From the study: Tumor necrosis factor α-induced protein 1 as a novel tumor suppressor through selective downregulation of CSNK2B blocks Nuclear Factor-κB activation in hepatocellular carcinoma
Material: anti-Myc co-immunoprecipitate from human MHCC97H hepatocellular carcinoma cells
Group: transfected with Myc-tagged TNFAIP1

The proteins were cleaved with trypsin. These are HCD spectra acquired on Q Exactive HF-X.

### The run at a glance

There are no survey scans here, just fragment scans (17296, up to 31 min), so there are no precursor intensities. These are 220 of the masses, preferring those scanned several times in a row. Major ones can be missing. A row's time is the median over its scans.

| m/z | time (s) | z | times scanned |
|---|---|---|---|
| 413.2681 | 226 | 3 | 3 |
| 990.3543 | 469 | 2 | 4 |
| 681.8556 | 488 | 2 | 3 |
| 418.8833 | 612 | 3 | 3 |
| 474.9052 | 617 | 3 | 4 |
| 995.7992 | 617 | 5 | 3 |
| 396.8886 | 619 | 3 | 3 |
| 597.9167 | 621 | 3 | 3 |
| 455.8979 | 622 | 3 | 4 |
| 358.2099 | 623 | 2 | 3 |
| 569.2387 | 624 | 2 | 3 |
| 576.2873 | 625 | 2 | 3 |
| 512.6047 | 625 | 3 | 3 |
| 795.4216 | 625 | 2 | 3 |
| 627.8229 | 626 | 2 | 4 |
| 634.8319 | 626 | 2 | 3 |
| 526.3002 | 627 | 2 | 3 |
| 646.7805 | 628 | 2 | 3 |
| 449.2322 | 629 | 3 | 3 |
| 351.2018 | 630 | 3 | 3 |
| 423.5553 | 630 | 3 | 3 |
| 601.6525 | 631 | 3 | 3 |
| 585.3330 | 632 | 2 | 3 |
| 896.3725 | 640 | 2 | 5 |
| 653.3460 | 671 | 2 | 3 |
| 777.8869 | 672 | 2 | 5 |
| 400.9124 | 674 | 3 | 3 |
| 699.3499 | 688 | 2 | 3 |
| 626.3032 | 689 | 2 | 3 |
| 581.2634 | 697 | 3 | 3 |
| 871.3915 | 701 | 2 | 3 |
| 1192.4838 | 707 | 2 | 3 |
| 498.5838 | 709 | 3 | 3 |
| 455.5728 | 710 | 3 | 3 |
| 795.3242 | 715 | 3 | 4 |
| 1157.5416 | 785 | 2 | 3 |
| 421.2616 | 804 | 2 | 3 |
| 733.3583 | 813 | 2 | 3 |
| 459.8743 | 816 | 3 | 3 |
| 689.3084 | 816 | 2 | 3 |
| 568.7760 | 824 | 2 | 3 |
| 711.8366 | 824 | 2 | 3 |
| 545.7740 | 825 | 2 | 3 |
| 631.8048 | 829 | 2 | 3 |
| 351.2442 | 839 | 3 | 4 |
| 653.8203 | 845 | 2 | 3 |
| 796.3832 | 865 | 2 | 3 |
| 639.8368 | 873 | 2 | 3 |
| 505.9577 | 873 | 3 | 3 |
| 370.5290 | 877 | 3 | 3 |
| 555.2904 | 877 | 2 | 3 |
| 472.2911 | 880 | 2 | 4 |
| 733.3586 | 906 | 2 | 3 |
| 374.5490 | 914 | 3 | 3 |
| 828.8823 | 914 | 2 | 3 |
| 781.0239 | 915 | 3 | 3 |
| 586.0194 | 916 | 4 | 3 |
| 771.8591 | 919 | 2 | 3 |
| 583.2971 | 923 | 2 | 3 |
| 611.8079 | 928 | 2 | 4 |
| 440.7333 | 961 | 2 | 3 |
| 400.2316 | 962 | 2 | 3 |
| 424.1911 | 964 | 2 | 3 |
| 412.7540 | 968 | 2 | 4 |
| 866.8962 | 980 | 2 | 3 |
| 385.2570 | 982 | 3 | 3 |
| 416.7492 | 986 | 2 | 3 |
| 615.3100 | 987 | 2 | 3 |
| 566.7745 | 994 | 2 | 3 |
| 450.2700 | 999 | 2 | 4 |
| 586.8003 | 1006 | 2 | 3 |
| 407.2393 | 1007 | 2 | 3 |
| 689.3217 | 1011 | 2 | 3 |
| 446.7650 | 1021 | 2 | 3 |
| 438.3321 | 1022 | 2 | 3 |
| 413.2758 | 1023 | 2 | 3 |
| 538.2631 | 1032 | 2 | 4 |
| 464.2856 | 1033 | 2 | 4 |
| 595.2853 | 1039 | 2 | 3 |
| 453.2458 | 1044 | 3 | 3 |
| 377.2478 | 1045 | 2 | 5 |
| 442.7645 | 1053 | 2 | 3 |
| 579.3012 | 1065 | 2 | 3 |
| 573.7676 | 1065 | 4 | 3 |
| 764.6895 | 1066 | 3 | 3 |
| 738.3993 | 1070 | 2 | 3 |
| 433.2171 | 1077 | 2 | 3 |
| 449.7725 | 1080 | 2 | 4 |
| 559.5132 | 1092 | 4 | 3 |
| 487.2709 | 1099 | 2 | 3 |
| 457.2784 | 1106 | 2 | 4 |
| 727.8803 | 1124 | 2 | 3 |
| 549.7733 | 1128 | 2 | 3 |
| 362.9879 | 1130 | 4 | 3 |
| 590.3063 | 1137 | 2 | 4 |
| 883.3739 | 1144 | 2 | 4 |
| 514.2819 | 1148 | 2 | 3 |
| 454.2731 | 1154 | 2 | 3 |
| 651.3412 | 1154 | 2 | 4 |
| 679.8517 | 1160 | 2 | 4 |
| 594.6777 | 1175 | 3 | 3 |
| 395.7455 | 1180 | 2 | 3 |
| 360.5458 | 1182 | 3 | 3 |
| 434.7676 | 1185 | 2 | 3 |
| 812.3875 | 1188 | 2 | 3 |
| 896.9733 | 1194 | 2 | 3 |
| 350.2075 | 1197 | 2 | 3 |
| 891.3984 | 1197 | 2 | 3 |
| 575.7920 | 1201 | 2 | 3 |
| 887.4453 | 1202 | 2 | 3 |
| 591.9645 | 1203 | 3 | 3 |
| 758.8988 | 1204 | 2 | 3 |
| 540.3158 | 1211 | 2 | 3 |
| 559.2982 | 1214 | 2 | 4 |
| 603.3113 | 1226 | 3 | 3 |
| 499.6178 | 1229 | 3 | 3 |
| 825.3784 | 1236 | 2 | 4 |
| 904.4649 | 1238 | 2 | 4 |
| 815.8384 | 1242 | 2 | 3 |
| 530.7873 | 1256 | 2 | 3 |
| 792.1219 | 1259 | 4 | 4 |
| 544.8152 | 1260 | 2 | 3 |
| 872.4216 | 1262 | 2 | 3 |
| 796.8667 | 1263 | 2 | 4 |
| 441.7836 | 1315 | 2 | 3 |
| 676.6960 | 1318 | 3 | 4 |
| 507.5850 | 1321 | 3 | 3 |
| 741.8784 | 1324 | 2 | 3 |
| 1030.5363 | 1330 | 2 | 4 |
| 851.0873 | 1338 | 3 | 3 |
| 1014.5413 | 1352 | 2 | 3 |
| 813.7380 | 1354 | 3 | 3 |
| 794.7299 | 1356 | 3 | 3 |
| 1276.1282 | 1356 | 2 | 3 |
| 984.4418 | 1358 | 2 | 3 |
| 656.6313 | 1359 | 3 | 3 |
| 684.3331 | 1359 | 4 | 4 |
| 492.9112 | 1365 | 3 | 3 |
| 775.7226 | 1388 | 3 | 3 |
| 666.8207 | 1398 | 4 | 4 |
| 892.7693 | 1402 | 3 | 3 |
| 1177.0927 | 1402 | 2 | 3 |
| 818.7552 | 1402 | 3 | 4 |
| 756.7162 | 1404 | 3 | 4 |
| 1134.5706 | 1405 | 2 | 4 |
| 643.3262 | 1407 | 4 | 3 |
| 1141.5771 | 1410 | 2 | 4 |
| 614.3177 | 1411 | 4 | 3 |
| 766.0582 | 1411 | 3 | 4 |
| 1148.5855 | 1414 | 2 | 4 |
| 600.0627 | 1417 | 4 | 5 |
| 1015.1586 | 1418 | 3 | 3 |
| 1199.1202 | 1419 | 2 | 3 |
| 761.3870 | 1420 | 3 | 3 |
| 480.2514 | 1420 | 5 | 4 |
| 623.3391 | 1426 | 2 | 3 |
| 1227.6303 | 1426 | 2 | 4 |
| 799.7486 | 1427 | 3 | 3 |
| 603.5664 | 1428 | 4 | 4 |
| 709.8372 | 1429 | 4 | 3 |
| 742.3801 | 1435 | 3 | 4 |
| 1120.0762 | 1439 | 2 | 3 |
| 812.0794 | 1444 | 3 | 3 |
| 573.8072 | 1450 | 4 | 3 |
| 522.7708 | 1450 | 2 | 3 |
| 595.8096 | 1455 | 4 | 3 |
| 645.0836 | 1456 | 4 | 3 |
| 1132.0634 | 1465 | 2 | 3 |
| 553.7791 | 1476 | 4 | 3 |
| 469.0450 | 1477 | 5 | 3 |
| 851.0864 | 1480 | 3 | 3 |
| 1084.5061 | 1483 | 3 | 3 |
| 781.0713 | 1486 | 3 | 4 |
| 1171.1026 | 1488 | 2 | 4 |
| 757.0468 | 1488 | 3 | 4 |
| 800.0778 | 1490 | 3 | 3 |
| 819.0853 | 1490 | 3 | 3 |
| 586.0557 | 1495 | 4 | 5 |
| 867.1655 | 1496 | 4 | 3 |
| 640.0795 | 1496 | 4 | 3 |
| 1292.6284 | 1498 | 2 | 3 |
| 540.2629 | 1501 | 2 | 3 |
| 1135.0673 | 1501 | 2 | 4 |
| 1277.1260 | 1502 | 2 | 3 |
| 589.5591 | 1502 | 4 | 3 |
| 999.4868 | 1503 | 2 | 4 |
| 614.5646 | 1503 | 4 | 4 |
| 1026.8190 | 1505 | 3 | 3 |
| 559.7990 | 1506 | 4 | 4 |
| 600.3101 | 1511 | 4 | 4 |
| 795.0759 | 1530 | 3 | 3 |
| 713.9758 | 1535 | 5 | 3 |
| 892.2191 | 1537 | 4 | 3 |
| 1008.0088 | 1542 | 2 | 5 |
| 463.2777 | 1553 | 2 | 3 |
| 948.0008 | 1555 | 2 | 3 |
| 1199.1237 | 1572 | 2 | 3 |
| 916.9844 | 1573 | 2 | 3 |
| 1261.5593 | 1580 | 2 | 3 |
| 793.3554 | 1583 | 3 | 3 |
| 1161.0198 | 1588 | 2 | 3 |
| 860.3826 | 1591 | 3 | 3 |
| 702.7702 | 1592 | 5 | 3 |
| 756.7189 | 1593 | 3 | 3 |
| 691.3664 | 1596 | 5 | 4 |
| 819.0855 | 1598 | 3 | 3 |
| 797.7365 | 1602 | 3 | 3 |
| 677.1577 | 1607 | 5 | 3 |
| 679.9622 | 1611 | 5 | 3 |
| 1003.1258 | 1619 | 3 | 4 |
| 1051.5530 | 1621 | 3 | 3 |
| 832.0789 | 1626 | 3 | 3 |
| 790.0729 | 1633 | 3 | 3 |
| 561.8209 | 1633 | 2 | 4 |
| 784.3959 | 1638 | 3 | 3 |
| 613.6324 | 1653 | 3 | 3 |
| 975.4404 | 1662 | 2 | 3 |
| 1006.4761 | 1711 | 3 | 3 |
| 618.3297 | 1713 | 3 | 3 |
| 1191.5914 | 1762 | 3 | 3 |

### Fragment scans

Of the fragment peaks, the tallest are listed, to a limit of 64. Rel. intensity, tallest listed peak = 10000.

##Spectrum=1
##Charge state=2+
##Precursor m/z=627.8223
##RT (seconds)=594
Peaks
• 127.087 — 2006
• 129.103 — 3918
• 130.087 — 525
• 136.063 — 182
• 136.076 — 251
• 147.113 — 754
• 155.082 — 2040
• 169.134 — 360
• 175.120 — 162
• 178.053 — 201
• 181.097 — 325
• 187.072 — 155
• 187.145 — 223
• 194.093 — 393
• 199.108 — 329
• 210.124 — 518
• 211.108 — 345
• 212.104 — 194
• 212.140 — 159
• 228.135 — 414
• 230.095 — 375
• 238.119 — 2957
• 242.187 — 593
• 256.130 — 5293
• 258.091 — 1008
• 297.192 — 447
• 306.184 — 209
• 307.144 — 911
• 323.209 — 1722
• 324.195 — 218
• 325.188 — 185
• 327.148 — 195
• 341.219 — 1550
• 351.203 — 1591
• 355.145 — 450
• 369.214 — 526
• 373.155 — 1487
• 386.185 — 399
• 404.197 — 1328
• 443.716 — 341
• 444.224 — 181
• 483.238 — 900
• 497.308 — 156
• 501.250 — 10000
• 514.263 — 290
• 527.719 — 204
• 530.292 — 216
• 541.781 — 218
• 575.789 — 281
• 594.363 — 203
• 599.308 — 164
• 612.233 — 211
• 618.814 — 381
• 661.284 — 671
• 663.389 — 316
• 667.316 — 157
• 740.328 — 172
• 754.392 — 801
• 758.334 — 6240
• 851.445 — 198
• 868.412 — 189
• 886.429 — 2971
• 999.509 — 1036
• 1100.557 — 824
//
Likeliest peptide: GPTIKPC(+57.02)PPC(+57.02)K
Reliability: near certain
Other contenders: none
Annotation: 147.113 y1, 307.144 y2, 404.197 y3, 501.250 y4, 661.284 y5, 758.334 y6, 886.429 y7, 443.716 y7²⁺, 999.509 y8, 1100.557 y9, 599.308 y10²⁺, 155.082 b2, 256.130 b3, 369.214 b4, 497.308 b5, 594.363 b6, 754.392 b7, 851.445 b8, 129.103 y1-H2O, 130.087 y1-NH3, 386.185 y3-H2O, 483.238 y4-H2O, 541.781 y9-H2O²⁺, 238.119 b3-H2O, 351.203 b4-H2O, 127.087 a2, 228.135 a3, 341.219 a4, 618.814 precursor-H2O²⁺, 181.097 internal-PT-H2O, 199.108 internal-PT, 230.095 internal-PC(+57.02)-CO, 242.187 internal-IK, 258.091 internal-PC(+57.02), 355.145 internal-PC(+57.02)P

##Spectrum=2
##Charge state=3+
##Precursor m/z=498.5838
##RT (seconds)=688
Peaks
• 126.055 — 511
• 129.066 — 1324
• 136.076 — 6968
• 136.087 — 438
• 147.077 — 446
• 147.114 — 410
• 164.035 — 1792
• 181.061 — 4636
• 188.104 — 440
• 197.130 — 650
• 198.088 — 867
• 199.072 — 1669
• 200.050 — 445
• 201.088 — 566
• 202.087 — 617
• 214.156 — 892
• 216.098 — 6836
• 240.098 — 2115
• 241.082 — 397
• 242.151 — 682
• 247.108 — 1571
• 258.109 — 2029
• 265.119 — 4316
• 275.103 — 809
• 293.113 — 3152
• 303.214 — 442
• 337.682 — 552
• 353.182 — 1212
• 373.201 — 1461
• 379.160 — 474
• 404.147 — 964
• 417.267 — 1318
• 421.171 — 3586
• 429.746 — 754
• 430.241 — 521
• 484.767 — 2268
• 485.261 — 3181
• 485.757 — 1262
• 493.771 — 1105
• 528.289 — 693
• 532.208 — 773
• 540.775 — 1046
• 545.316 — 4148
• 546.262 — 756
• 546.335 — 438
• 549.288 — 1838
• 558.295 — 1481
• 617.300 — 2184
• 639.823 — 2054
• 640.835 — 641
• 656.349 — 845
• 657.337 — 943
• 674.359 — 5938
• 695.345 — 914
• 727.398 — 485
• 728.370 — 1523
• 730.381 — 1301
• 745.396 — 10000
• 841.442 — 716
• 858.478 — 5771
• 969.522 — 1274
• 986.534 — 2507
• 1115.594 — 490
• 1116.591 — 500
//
Likeliest peptide: SQYEQLAEQNRK
Reliability: near certain
Other contenders: none
From: Keratin, type I cytoskeletal 10 (KRT10, P13645) (or a close relative), a common contaminant
Annotation: 147.114 y1, 303.214 y2, 545.316 y4, 674.359 y5, 337.682 y5²⁺, 745.396 y6, 373.201 y6²⁺, 858.478 y7, 429.746 y7²⁺, 986.534 y8, 493.771 y8²⁺, 1115.594 y9, 558.295 y9²⁺, 639.823 y10²⁺, 216.098 b2, 379.160 b3, 528.289 y4-NH3, 656.349 y5-H2O, 657.337 y5-NH3, 727.398 y6-H2O, 728.370 y6-NH3, 841.442 y7-NH3, 969.522 y8-NH3, 484.767 y8-H2O²⁺, 485.261 y8-NH3²⁺, 549.288 y9-H2O²⁺, 695.345 y11-NH3²⁺, 198.088 b2-H2O, 199.072 b2-NH3, 188.104 a2, 201.088 internal-AE, 214.156 internal-QL-CO, 240.098 internal-EQ-H2O, 242.151 internal-QL, 258.109 internal-EQ, 265.119 internal-YE-CO, 275.103 internal-YE-H2O, 293.113 internal-YE, 421.171 internal-QYE, 136.076 immonium Y, 1116.591 y9 13C

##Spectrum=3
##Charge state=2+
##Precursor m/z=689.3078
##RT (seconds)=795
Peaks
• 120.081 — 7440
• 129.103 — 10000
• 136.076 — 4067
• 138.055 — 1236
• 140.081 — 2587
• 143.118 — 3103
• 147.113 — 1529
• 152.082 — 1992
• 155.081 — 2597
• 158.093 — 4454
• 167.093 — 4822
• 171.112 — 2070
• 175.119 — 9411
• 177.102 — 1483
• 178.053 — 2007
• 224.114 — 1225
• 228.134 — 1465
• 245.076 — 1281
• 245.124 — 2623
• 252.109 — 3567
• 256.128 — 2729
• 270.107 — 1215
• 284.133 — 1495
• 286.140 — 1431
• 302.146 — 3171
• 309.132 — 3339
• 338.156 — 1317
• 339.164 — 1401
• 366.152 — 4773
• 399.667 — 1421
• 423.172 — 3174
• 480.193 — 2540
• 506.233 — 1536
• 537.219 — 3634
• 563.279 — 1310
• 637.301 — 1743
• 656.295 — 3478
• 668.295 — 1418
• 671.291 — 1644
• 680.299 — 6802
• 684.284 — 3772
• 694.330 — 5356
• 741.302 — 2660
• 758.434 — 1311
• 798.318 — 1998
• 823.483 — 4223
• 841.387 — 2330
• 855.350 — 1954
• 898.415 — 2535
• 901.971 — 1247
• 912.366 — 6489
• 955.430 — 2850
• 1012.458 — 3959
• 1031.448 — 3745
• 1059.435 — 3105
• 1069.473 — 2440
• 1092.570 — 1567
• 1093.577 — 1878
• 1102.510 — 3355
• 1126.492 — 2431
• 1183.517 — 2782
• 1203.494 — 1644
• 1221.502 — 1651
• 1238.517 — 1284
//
Likeliest peptide: (+57.02)-HGGGGGGFGGGGFGSR
Reliability: likely
Other contenders: H(+57.02)GGGGGGFGGGGFGSR - long shot
From: Keratin, type II cytoskeletal 2 epidermal (KRT2, P35908) (or a close relative), a common contaminant
Annotation, assuming the first: 175.119 y1, 637.301 y7, 694.330 y8, 841.387 y9, 898.415 y10, 955.430 y11, 1012.458 y12, 1069.473 y13, 1126.492 y14, 1183.517 y15, 252.109 b2, 309.132 b3, 366.152 b4, 423.172 b5, 480.193 b6, 537.219 b7, 684.284 b8, 741.302 b9, 798.318 b10, 399.667 b10²⁺, 855.350 b11, 912.366 b12, 1059.435 b13, 1203.494 b15, 158.093 y1-NH3, 245.124 y2-NH3, 302.146 y3-NH3, 506.233 y5-NH3, 167.093 a1, 224.114 a2, 338.156 a4, 1031.448 a13, 680.299 precursor-H2O²⁺, 120.081 immonium F

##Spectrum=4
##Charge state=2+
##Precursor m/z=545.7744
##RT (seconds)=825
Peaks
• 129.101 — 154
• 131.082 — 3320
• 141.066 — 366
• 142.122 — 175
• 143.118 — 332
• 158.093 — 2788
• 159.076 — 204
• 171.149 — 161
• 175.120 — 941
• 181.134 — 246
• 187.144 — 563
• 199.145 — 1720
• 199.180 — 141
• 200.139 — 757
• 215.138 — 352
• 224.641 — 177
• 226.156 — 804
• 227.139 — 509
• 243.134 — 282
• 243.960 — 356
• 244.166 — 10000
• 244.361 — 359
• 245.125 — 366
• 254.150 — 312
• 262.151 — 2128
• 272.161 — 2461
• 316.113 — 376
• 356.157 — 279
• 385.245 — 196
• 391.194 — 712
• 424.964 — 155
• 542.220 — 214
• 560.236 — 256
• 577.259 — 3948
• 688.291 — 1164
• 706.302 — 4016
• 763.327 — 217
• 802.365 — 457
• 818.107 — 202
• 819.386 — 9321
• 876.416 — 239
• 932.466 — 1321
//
Likeliest peptide: (+57.02)-TLLEGEESR
Reliability: very likely
Other contenders: none
From: Keratin, type II cytoskeletal 1 (KRT1, P04264) (or a close relative), a common contaminant
Annotation: 175.120 y1, 262.151 y2, 391.194 y3, 577.259 y5, 706.302 y6, 819.386 y7, 932.466 y8, 159.076 b1, 272.161 b2, 385.245 b3, 158.093 y1-NH3, 245.125 y2-NH3, 560.236 y5-NH3, 688.291 y6-H2O, 802.365 y7-NH3, 254.150 b2-H2O, 131.082 a1, 244.166 a2, 215.138 internal-LE-CO, 243.134 internal-LE, 316.113 internal-EGE

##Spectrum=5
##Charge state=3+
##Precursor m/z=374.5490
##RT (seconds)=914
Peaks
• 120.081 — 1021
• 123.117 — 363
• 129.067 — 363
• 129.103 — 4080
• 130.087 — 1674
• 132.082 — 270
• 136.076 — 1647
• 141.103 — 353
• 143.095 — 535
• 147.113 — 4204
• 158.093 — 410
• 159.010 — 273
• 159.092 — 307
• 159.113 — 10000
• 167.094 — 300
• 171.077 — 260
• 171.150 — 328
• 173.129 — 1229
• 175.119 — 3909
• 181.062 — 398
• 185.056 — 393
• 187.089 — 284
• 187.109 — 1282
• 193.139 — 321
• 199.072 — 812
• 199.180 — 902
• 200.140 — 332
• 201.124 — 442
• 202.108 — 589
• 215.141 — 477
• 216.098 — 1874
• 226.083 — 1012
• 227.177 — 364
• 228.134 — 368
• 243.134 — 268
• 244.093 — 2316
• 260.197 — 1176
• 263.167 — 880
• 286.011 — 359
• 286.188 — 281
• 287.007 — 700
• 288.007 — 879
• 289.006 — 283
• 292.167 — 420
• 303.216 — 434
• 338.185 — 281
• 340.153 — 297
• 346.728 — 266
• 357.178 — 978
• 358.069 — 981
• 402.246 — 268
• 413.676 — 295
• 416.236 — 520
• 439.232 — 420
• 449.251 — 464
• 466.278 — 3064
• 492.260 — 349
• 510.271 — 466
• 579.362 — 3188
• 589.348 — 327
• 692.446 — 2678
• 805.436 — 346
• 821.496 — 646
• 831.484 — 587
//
Likeliest peptide: SVNELIYKR
Reliability: near certain
Other contenders: none
From: Large ribosomal subunit protein uL30 (RPL7, P18124)
Annotation: 175.119 y1, 303.216 y2, 466.278 y3, 579.362 y4, 692.446 y5, 346.728 y5²⁺, 821.496 y6, 187.109 b2, 158.093 y1-NH3, 286.188 y2-NH3, 449.251 y3-NH3, 402.246 y6-H2O²⁺, 159.113 a2, 199.180 internal-LI-CO, 215.141 internal-EL-CO, 216.098 internal-NE-CO, 226.083 internal-NE-H2O, 227.177 internal-LI, 243.134 internal-EL, 244.093 internal-NE, 292.167 internal-YK, 357.178 internal-NEL, 136.076 immonium Y

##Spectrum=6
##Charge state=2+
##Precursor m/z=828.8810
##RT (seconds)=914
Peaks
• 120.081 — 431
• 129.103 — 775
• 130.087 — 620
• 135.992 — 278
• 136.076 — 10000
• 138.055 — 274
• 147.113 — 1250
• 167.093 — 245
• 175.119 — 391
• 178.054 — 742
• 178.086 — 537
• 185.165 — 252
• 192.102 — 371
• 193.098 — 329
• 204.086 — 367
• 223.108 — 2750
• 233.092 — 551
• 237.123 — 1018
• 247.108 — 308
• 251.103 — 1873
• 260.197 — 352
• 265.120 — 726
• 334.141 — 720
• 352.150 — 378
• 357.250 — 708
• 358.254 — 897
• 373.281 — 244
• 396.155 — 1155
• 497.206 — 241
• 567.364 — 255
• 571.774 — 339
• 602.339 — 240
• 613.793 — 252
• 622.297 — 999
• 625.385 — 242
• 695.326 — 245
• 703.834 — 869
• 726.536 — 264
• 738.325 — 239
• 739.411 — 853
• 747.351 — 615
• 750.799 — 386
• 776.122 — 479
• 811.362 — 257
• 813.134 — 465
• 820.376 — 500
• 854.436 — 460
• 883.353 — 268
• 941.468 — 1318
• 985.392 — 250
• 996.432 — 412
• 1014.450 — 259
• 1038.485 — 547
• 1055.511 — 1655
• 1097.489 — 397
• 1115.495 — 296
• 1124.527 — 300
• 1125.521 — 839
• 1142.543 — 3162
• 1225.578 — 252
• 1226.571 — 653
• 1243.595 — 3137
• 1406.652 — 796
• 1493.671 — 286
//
Likeliest peptide: YSYTSNSDDHLLKN
Reliability: near certain
Other contenders: none
From: BTB/POZ domain-containing adapter for CUL3-mediated RhoA degradation protein 2 (TNFAIP1, Q13829)
Annotation: 739.411 y6, 854.436 y7, 941.468 y8, 1055.511 y9, 1142.543 y10, 571.774 y10²⁺, 1243.595 y11, 622.297 y11²⁺, 1406.652 y12, 703.834 y12²⁺, 1493.671 y13, 747.351 y13²⁺, 251.103 b2, 1038.485 y9-NH3, 1124.527 y10-H2O, 1125.521 y10-NH3, 1225.578 y11-H2O, 1226.571 y11-NH3, 613.793 y11-NH3²⁺, 695.326 y12-NH3²⁺, 233.092 b2-H2O, 396.155 b3-H2O, 497.206 b4-H2O, 223.108 a2, 820.376 precursor-NH3²⁺, 237.123 internal-YT-CO, 247.108 internal-YT-H2O, 265.120 internal-YT, 334.141 internal-SYT-H2O, 352.150 internal-SYT, 136.076 immonium Y

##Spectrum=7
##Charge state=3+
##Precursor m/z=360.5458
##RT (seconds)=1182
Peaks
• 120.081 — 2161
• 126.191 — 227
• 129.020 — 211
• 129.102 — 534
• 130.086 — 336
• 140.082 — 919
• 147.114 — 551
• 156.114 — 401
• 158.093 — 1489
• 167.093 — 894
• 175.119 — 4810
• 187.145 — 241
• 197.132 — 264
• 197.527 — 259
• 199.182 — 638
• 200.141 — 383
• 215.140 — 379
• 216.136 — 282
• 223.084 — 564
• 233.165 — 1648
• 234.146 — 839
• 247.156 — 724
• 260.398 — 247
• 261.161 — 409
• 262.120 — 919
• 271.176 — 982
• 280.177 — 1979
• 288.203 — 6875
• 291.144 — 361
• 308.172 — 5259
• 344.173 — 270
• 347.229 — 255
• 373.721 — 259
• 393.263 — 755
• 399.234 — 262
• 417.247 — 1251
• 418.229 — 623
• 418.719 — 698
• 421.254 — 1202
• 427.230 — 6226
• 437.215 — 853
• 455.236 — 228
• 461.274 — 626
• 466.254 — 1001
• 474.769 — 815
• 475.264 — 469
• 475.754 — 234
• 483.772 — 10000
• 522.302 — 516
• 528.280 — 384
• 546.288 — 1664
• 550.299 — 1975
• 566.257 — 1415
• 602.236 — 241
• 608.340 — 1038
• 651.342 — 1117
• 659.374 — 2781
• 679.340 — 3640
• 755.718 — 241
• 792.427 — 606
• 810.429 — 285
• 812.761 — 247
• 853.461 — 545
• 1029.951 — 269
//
Likeliest peptide: LLH(+57.02)IEELR
Reliability: very likely
Other contenders: none
From: RNA transcription, translation and transport factor protein (RTRAF, Q9Y224)
Annotation: 175.119 y1, 288.203 y2, 417.247 y3, 546.288 y4, 659.374 y5, 853.461 y6, 427.230 y6²⁺, 483.772 y7²⁺, 421.254 b3, 792.427 b6, 158.093 y1-NH3, 271.176 y2-NH3, 399.234 y3-H2O, 528.280 y4-H2O, 418.229 y6-H2O²⁺, 418.719 y6-NH3²⁺, 474.769 y7-H2O²⁺, 475.264 y7-NH3²⁺, 199.182 a2, 393.263 a3, 280.177 internal-LH(+57.02)-CO, 308.172 internal-LH(+57.02), 437.215 internal-H(+57.02)IE, 550.299 internal-LH(+57.02)IE, 566.257 internal-H(+57.02)IEE

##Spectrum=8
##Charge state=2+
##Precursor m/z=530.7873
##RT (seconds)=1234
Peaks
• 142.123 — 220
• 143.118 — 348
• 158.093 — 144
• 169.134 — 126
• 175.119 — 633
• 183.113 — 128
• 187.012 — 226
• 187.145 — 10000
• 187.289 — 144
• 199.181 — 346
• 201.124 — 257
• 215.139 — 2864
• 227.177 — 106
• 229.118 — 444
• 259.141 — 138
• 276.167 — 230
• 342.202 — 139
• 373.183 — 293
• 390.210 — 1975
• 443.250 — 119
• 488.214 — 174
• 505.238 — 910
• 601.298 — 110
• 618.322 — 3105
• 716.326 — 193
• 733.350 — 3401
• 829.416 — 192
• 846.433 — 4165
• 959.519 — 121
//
Likeliest peptide: TLLDIDNTR
Reliability: near certain
Other contenders: none
From: Keratin, type I cytoskeletal 9 (KRT9, P35527) (or a close relative), a common contaminant
Annotation: 175.119 y1, 276.167 y2, 390.210 y3, 505.238 y4, 618.322 y5, 733.350 y6, 846.433 y7, 959.519 y8, 215.139 b2, 443.250 b4, 158.093 y1-NH3, 259.141 y2-NH3, 373.183 y3-NH3, 488.214 y4-NH3, 601.298 y5-NH3, 716.326 y6-NH3, 187.145 a2, 199.181 internal-LL-CO, 201.124 internal-LD-CO, 227.177 internal-LL, 229.118 internal-LD, 342.202 internal-LLD

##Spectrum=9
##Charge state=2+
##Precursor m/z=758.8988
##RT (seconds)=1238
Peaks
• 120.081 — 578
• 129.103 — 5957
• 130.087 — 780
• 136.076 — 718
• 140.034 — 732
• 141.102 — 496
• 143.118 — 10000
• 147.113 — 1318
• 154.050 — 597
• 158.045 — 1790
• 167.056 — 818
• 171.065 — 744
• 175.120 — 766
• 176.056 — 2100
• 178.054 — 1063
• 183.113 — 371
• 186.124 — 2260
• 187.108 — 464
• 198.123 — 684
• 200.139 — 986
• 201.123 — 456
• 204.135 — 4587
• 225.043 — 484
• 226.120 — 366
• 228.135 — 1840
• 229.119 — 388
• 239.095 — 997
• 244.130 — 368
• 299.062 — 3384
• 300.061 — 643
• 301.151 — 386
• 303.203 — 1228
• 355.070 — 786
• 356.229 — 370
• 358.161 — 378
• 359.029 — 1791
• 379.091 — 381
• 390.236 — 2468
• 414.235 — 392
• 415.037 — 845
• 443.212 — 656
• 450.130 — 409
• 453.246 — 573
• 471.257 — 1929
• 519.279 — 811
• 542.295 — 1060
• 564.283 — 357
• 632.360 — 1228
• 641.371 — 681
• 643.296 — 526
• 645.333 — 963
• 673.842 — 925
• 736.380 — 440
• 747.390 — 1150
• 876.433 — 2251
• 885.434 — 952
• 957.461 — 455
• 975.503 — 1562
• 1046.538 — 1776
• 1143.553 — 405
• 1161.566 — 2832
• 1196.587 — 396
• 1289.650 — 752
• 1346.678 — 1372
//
Likeliest peptide: (+57.02)-LGKDAVEDLESVGK
Reliability: very likely
Other contenders: none
From: Dermcidin (DCD, P81605), a common contaminant
Annotation: 147.113 y1, 204.135 y2, 303.203 y3, 390.236 y4, 519.279 y5, 632.360 y6, 747.390 y7, 876.433 y8, 975.503 y9, 1046.538 y10, 1161.566 y11, 1289.650 y12, 645.333 y12²⁺, 1346.678 y13, 673.842 y13²⁺, 228.135 b2, 356.229 b3, 471.257 b4, 542.295 b5, 885.434 b8, 564.283 b10²⁺, 129.103 y1-H2O, 130.087 y1-NH3, 186.124 y2-H2O, 187.108 y2-NH3, 1143.553 y11-H2O, 453.246 b4-H2O, 1196.587 b11-H2O, 143.118 a1, 200.139 a2, 201.123 internal-VE-CO, 229.119 internal-VE, 244.130 internal-KD, 301.151 internal-GKD, 358.161 internal-EDL, 414.235 internal-KDAV

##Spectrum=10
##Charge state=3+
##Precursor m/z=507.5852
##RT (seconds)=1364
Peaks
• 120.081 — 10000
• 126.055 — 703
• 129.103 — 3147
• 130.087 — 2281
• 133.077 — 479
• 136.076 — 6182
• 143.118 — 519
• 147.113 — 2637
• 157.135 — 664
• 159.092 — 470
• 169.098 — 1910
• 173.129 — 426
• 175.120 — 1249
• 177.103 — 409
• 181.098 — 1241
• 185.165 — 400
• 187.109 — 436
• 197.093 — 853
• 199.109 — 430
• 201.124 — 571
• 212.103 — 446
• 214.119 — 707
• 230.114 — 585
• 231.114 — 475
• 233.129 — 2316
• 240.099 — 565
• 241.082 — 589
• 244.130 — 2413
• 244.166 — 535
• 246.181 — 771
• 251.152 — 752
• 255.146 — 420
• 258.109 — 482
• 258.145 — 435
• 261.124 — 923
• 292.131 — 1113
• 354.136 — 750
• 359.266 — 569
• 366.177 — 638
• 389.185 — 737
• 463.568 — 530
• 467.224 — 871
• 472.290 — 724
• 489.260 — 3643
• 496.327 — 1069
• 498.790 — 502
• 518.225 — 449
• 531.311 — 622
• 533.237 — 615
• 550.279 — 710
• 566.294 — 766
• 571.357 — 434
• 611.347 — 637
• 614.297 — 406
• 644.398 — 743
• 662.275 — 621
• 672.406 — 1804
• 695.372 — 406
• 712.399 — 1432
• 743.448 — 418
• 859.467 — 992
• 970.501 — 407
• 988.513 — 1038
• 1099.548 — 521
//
Likeliest peptide: (+57.02)-SPYQEFTDHLVK
Reliability: likely
Other contenders: none
From: Small ribosomal subunit protein uS5 (RPS2, P15880), if the peptide is right
Annotation: 147.113 y1, 246.181 y2, 359.266 y3, 496.327 y4, 611.347 y5, 712.399 y6, 859.467 y7, 988.513 y8, 533.237 b4, 662.275 b5, 129.103 y1-H2O, 130.087 y1-NH3, 695.372 y6-NH3, 970.501 y8-H2O, 1099.548 y9-NH3, 550.279 y9-NH3²⁺, 214.119 a2, 230.114 internal-QE-CO, 233.129 internal-PY-CO, 240.099 internal-QE-H2O, 251.152 internal-HL, 258.109 internal-QE, 261.124 internal-PY, 292.131 internal-YQ, 366.177 internal-DHL, 389.185 internal-PYQ, 467.224 internal-TDHL, 518.225 internal-PYQE, 120.081 immonium F, 136.076 immonium Y

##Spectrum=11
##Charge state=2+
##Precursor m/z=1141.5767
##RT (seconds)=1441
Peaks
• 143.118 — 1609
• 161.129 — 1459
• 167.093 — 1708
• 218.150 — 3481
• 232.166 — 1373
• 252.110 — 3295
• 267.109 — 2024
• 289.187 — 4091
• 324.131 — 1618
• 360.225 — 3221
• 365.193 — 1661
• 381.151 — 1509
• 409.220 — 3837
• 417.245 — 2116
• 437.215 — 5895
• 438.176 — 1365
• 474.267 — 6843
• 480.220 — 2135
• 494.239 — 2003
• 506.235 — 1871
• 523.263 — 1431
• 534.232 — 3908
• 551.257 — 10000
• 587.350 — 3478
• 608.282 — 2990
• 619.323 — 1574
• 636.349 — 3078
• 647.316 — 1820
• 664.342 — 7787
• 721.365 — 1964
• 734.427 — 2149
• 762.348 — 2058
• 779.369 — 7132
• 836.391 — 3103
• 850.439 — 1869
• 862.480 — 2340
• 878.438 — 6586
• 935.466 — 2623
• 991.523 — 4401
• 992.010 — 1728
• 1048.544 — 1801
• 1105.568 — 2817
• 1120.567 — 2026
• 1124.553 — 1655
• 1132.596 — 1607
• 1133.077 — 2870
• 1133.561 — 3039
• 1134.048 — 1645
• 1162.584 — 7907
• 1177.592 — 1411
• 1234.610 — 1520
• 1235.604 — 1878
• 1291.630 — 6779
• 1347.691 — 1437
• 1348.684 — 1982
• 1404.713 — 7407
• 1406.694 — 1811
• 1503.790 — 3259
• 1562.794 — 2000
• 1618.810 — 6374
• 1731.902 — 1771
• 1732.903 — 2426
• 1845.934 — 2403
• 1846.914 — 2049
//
Likeliest peptide: LGEHNIE(+57.02)VLEGNEQFINAAK
Reliability: long shot
Other contenders: LGEHNIEVLEGNE(+57.02)QFINAAK - long shot; LGEHNIEVLE(+57.02)GNEQFINAAK - long shot
From: Serine protease 1 (PRSS1, P07477) (or a close relative), if the peptide is right
Annotation, assuming the first: 218.150 y2, 289.187 y3, 1618.810 y14, 1731.902 y15, 1845.934 y16, 992.010 y17²⁺, 437.215 b4, 551.257 b5, 664.342 b6, 534.232 b5-NH3, 647.316 b6-NH3, 143.118 a2, 409.220 a4, 523.263 a5, 636.349 a6, 324.131 internal-GEH, 365.193 internal-HNI, 381.151 internal-EHN, 438.176 internal-GEHN, 494.239 internal-EHNI, 1732.903 y15 13C

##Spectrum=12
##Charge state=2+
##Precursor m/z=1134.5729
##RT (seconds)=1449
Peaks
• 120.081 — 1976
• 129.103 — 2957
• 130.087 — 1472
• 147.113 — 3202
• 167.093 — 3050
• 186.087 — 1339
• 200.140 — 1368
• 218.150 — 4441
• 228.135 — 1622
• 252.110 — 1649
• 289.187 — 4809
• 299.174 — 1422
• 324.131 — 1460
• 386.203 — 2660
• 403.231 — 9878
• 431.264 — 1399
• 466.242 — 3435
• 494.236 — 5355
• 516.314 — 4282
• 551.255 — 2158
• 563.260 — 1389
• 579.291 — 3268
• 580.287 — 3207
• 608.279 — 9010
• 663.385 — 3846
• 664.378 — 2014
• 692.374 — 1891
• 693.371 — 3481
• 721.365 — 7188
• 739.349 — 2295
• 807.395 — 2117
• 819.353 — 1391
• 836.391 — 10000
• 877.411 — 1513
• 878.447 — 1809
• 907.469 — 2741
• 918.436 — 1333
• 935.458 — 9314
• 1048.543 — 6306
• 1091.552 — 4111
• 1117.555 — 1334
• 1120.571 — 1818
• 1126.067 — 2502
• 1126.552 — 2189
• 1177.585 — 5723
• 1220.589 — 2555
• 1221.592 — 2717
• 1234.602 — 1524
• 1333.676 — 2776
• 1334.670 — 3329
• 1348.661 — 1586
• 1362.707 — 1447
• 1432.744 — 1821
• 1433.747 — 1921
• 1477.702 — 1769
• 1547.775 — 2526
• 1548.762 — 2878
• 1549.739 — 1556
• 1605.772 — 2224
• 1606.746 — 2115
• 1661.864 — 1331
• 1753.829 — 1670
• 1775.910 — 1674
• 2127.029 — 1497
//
Likeliest peptide: (+57.02)-LGEHNIDVLEGNEQFINAAK
Reliability: long shot
Other contenders: LGEH(+57.02)NIDVLEGNEQFINAAK - long shot; LGE(+57.02)HNIDVLEGNEQFINAAK - long shot
From: Trypsin (P00761, Sus scrofa), a common contaminant, if the peptide is right
Annotation, assuming the first: 147.113 y1, 218.150 y2, 289.187 y3, 403.231 y4, 516.314 y5, 663.385 y6, 1091.552 y10, 1220.589 y11, 1333.676 y12, 1432.744 y13, 1547.775 y14, 228.135 b2, 494.236 b4, 608.279 b5, 721.365 b6, 836.391 b7, 935.458 b8, 1048.543 b9, 1177.585 b10, 1234.602 b11, 1348.661 b12, 1477.702 b13, 739.349 b13²⁺, 129.103 y1-H2O, 130.087 y1-NH3, 386.203 y4-NH3, 918.436 b8-NH3, 580.287 b10-H2O²⁺, 200.140 a2, 466.242 a4, 693.371 a6, 907.469 a8, 186.087 internal-NA, 252.110 internal-HN, 299.174 internal-INA, 324.131 internal-GEH, 120.081 immonium F, 1221.592 y11 13C, 1334.670 y12 13C, 1433.747 y13 13C

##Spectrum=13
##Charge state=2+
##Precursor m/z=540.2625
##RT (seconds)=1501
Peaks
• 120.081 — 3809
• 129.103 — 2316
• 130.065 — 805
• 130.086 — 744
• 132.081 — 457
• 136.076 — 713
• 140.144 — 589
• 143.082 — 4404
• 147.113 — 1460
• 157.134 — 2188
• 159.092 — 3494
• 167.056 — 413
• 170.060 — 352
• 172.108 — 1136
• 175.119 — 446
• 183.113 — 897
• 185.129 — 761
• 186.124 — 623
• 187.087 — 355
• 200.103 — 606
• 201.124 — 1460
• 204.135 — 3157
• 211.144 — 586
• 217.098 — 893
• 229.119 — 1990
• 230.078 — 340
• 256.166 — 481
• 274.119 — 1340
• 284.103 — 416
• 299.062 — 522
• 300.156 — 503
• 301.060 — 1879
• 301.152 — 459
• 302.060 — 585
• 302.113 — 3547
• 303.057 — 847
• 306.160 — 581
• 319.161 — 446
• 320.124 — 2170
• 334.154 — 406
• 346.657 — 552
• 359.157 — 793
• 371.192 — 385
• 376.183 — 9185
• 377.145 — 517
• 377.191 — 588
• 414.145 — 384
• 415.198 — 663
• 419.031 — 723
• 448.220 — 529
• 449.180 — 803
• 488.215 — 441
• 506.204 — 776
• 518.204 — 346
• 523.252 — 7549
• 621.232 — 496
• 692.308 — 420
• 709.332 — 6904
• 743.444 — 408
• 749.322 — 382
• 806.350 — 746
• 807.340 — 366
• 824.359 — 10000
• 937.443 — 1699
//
Likeliest peptide: AAIDWFD(+57.02)GK
Reliability: likely
Other contenders: none
From: TATA-binding protein-associated factor 2N (TAF15, Q92804) (or a close relative), if the peptide is right
Annotation: 147.113 y1, 204.135 y2, 376.183 y3, 523.252 y4, 709.332 y5, 824.359 y6, 937.443 y7, 143.082 b2, 256.166 b3, 371.192 b4, 129.103 y1-H2O, 130.086 y1-NH3, 186.124 y2-H2O, 359.157 y3-NH3, 692.308 y5-NH3, 346.657 y5-NH3²⁺, 806.350 y6-H2O, 807.340 y6-NH3, 157.134 internal-AI-CO, 185.129 internal-AI, 201.124 internal-ID-CO, 229.119 internal-ID, 230.078 internal-D(+57.02)G, 274.119 internal-DW-CO, 300.156 internal-AID, 302.113 internal-DW, 306.160 internal-WF-CO, 320.124 internal-FD(+57.02), 334.154 internal-WF, 377.145 internal-FD(+57.02)G, 415.198 internal-IDW, 449.180 internal-DWF, 506.204 internal-WFD(+57.02), 621.232 internal-DWFD(+57.02), 120.081 immonium F, 159.092 immonium W

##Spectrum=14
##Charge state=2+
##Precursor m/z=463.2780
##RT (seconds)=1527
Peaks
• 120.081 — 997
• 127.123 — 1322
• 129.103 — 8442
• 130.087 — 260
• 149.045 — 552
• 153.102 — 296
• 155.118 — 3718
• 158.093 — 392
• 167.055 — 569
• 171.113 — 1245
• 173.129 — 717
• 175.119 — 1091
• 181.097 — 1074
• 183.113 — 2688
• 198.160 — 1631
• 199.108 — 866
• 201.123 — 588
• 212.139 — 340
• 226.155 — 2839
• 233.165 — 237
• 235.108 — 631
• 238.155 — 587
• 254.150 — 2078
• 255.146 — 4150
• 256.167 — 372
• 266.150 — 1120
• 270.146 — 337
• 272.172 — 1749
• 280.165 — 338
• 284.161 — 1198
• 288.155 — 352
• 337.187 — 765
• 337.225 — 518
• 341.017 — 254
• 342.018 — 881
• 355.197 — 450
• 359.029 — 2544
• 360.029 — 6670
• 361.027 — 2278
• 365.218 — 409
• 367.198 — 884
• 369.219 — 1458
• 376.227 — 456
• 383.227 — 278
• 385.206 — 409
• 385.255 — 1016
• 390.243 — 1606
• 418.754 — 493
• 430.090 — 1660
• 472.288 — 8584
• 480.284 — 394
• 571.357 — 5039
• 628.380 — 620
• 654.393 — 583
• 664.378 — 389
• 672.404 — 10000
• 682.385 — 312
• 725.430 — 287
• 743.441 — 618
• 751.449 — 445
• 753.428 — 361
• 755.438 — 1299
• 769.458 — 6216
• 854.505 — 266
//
Likeliest peptide: (+57.02)-LSPVISPR
Reliability: toss-up
Other contenders: none
From: Isoform 5 of 3',5'-cyclic-AMP phosphodiesterase 4D (PDE4D, Q08499-6) (or a close relative), if the peptide is right
Annotation: 175.119 y1, 272.172 y2, 472.288 y4, 571.357 y5, 755.438 y7, 171.113 b1, 355.197 b3, 158.093 y1-NH3, 255.146 y2-NH3, 369.219 y7-H2O²⁺, 337.187 b3-H2O, 266.150 internal-SPV-H2O, 284.161 internal-SPV

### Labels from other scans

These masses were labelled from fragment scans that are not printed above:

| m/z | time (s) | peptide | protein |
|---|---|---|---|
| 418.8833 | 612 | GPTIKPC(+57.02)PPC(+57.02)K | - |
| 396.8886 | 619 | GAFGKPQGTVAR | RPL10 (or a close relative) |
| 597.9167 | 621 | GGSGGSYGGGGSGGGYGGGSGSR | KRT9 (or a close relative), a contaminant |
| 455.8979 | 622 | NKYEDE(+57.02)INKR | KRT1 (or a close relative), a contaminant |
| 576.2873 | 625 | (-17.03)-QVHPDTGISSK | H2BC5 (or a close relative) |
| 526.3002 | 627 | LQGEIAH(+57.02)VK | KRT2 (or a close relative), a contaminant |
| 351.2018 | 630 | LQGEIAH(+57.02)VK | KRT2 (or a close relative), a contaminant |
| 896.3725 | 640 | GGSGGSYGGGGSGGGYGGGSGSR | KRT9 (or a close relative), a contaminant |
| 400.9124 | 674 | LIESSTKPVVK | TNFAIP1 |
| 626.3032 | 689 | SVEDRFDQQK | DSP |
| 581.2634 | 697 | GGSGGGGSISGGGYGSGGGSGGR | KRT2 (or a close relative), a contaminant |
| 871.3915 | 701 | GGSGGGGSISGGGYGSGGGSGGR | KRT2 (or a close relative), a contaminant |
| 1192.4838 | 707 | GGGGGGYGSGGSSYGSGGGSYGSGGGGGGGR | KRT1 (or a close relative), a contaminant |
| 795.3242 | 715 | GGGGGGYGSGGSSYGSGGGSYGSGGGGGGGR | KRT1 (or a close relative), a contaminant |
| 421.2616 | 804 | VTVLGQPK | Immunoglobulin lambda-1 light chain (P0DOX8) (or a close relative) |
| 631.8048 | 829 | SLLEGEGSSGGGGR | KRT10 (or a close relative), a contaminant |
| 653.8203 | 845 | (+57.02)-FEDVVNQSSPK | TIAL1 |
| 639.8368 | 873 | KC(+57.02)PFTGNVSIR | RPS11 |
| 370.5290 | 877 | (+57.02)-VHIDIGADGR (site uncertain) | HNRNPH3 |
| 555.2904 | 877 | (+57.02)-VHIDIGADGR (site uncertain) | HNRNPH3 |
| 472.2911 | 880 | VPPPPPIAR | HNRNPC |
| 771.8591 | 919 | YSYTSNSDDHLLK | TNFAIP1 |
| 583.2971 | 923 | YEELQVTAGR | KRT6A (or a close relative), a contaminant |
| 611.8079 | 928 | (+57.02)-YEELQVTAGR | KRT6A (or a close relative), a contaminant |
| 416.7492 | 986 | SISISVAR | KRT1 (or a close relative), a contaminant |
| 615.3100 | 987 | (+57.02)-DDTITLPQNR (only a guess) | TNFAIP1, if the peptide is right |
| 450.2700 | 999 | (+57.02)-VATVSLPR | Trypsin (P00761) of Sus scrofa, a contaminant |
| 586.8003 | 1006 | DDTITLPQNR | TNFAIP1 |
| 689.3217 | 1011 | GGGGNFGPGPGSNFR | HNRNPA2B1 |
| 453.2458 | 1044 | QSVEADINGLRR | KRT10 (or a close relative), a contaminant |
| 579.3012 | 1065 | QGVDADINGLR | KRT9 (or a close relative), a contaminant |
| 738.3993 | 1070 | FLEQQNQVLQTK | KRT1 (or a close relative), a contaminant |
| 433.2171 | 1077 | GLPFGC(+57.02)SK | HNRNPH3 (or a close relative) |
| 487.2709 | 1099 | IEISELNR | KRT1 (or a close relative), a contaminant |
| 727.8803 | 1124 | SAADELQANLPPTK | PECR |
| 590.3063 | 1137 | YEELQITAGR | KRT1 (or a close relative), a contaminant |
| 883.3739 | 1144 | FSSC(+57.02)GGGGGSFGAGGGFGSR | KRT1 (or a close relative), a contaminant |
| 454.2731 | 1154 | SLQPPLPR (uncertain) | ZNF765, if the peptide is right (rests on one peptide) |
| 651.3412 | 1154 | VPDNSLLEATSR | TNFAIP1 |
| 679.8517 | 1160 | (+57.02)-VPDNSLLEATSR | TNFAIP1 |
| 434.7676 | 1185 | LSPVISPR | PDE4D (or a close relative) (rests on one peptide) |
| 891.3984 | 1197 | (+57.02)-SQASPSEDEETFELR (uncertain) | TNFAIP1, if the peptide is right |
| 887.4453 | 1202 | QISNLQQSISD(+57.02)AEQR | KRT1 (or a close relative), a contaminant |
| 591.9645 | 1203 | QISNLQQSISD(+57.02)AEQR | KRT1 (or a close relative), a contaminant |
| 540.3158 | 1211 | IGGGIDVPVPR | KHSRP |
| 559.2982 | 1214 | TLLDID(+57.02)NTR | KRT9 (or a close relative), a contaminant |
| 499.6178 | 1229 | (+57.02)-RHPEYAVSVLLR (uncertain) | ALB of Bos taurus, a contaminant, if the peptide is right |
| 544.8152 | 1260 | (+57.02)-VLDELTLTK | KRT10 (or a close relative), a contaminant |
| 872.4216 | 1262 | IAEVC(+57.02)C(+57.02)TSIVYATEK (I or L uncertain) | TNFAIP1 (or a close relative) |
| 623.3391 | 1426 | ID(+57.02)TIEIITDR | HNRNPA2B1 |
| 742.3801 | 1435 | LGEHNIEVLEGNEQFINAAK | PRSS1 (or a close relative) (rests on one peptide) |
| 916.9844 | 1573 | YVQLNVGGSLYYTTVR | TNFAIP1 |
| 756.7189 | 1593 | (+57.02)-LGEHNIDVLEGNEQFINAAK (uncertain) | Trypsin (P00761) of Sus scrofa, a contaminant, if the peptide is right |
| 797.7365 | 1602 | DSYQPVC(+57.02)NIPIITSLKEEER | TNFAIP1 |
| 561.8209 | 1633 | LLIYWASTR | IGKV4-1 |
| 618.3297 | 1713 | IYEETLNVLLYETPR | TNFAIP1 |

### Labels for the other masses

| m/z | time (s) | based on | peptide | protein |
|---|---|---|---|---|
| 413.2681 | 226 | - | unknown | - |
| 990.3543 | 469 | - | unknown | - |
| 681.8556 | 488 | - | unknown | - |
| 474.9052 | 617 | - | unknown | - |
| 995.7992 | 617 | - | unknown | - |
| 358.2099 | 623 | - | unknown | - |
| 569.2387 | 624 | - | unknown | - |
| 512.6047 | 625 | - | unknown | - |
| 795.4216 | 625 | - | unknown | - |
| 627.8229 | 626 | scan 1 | GPTIKPC(+57.02)PPC(+57.02)K | - |
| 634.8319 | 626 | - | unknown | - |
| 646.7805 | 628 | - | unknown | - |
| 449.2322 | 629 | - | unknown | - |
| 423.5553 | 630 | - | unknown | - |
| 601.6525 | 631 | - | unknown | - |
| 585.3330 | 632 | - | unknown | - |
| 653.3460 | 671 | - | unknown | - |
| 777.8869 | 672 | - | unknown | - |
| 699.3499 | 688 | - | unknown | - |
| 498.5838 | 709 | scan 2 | SQYEQLAEQNRK | KRT10 (or a close relative), a contaminant |
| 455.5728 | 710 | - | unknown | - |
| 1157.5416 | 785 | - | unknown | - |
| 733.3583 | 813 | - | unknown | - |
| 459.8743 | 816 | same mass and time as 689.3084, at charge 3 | (+57.02)-HGGGGGGFGGGGFGSR (site uncertain) | KRT2 (or a close relative), a contaminant |
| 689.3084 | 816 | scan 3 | (+57.02)-HGGGGGGFGGGGFGSR (site uncertain) | KRT2 (or a close relative), a contaminant |
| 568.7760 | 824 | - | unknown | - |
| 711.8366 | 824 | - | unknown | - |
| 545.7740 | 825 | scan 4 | (+57.02)-TLLEGEESR | KRT1 (or a close relative), a contaminant |
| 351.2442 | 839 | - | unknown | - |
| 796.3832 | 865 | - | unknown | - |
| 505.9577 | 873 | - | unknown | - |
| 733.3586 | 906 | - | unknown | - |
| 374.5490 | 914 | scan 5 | SVNELIYKR | RPL7 |
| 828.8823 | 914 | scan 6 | YSYTSNSDDHLLKN | TNFAIP1 |
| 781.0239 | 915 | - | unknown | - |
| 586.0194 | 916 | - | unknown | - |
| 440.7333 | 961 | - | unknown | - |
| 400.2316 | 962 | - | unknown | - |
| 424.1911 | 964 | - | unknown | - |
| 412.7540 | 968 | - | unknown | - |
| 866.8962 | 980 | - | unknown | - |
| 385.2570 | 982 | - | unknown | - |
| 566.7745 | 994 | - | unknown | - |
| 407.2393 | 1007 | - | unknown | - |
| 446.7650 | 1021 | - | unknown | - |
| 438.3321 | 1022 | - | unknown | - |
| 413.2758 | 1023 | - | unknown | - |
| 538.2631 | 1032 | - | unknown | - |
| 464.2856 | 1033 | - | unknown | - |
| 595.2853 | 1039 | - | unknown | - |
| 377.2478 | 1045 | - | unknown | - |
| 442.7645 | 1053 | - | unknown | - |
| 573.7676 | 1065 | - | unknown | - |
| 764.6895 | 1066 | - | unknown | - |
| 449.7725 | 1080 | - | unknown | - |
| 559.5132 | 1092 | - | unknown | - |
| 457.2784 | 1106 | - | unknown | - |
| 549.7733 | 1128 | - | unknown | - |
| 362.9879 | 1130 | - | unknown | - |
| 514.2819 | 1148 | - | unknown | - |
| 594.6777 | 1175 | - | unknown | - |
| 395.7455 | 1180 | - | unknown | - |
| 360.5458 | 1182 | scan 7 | LLH(+57.02)IEELR | RTRAF |
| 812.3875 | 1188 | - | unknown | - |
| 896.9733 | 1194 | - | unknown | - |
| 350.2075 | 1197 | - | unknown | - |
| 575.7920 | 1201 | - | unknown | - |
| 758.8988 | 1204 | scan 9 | (+57.02)-LGKDAVEDLESVGK | DCD, a contaminant |
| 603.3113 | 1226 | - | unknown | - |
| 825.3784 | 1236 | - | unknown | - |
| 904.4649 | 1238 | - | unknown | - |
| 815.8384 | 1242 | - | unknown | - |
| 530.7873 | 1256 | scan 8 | TLLDIDNTR | KRT9 (or a close relative), a contaminant |
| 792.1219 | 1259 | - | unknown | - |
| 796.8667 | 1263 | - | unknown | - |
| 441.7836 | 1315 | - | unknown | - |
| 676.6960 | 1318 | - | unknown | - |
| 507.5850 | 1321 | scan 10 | (+57.02)-SPYQEFTDHLVK (uncertain) | RPS2, if the peptide is right |
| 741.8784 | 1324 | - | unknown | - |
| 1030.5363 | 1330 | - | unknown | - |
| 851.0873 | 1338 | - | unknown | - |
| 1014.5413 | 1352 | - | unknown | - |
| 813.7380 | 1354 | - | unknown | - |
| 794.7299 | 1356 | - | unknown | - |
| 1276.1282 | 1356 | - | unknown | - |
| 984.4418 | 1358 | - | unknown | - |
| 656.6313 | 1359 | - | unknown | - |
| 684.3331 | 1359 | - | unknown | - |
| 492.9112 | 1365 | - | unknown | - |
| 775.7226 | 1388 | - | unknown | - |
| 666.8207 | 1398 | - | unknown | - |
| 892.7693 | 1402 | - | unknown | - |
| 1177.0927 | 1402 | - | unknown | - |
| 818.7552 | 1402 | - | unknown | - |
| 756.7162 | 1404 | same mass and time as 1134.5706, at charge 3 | (+57.02)-LGEHNIDVLEGNEQFINAAK (only a guess) | Trypsin (P00761) of Sus scrofa, a contaminant, if the peptide is right |
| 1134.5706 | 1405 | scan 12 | (+57.02)-LGEHNIDVLEGNEQFINAAK (only a guess) | Trypsin (P00761) of Sus scrofa, a contaminant, if the peptide is right |
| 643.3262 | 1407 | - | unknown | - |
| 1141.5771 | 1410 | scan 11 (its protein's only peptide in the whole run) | LGEHNIE(+57.02)VLEGNEQFINAAK (only a guess) | PRSS1 (or a close relative), if the peptide is right (rests on one peptide) |
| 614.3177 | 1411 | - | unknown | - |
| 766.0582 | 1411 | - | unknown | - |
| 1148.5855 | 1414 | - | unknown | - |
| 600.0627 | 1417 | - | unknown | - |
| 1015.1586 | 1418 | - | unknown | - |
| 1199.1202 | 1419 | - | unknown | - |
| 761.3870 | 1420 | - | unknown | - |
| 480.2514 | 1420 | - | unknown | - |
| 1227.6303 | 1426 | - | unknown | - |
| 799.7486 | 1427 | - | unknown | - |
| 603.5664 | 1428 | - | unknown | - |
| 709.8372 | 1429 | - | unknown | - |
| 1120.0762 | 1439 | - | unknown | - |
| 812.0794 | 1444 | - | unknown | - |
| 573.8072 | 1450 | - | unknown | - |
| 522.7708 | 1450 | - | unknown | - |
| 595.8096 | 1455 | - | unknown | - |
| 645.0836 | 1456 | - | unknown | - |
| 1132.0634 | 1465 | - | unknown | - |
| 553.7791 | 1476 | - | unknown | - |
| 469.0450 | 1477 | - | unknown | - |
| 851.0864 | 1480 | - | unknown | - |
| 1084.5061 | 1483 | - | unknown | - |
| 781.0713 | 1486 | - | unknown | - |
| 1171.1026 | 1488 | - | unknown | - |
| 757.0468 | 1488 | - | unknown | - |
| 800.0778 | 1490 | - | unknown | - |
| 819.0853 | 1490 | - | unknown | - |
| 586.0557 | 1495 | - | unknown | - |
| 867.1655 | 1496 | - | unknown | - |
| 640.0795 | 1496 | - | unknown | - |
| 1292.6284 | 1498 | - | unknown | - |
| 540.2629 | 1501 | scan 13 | AAIDWFD(+57.02)GK (uncertain) | TAF15 (or a close relative), if the peptide is right |
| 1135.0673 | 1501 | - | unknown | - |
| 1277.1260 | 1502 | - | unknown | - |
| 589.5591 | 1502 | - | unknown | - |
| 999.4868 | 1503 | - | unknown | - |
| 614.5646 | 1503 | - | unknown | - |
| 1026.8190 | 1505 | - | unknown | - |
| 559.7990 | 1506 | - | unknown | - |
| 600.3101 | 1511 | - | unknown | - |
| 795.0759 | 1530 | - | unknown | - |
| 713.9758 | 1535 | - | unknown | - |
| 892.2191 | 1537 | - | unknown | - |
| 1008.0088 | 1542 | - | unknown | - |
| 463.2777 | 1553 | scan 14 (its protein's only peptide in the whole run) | (+57.02)-LSPVISPR (only a guess) | PDE4D (or a close relative), if the peptide is right (rests on one peptide) |
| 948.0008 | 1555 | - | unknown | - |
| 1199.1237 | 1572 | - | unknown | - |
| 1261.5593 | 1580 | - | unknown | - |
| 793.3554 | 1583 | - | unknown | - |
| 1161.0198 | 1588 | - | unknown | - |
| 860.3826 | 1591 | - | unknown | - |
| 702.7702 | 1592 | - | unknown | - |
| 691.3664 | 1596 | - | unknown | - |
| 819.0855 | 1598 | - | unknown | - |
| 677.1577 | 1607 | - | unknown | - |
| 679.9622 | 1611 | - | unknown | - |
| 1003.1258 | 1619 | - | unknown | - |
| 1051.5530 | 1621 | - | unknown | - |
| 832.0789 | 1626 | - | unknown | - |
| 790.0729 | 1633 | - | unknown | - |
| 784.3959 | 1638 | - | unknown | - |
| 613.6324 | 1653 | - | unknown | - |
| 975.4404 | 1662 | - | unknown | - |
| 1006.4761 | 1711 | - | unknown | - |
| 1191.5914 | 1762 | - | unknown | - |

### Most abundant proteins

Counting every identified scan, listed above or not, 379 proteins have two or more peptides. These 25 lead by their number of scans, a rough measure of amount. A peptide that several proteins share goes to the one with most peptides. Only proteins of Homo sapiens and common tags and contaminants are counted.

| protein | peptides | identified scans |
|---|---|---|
| Keratin, type II cytoskeletal 1 (KRT1, P04264), a common contaminant | 70 | 192 |
| Trypsin (P00761, Sus scrofa), a common contaminant | 25 | 156 |
| BTB/POZ domain-containing adapter for CUL3-mediated RhoA degradation protein 2 (TNFAIP1, Q13829) | 32 | 114 |
| Keratin, type I cytoskeletal 10 (KRT10, P13645), a common contaminant | 48 | 108 |
| Keratin, type I cytoskeletal 9 (KRT9, P35527), a common contaminant | 44 | 102 |
| Albumin (ALB, P02769, Bos taurus), a common contaminant | 43 | 96 |
| Keratin, type II cytoskeletal 2 epidermal (KRT2, P35908), a common contaminant | 45 | 88 |
| Heterogeneous nuclear ribonucleoproteins A2/B1 (HNRNPA2B1, P22626) | 23 | 52 |
| RNA transcription, translation and transport factor protein (RTRAF, Q9Y224) | 18 | 51 |
| ATP-dependent RNA helicase DDX3X (DDX3X, O00571) | 28 | 46 |
| Keratin, type I cytoskeletal 14 (KRT14, P02533), a common contaminant | 25 | 44 |
| Heterogeneous nuclear ribonucleoprotein H3 (HNRNPH3, P31942) | 15 | 43 |
| Keratin, type II cytoskeletal 5 (KRT5, P13647), a common contaminant | 24 | 34 |
| Small ribosomal subunit protein eS4, X isoform (RPS4X, P62701) | 15 | 30 |
| Small ribosomal subunit protein uS3 (RPS3, P23396) | 17 | 28 |
| ADP/ATP translocase 2 (SLC25A5, P05141) | 19 | 27 |
| Small ribosomal subunit protein RACK1 (RACK1, P63244) | 15 | 26 |
| Heterogeneous nuclear ribonucleoprotein H (HNRNPH1, P31943) | 9 | 25 |
| Desmoplakin (DSP, P15924) | 20 | 23 |
| RNA-binding protein 14 (RBM14, Q96PK6) | 17 | 23 |
| Keratin, type II cytoskeletal 6A (KRT6A, P02538), a common contaminant | 17 | 21 |
| Heterogeneous nuclear ribonucleoprotein K (HNRNPK, P61978) | 12 | 21 |
| Probable ATP-dependent RNA helicase DDX5 (DDX5, P17844) | 18 | 20 |
| Keratin, type I cytoskeletal 16 (KRT16, P08779), a common contaminant | 14 | 20 |
| Small ribosomal subunit protein uS4 (RPS9, P46781) | 14 | 19 |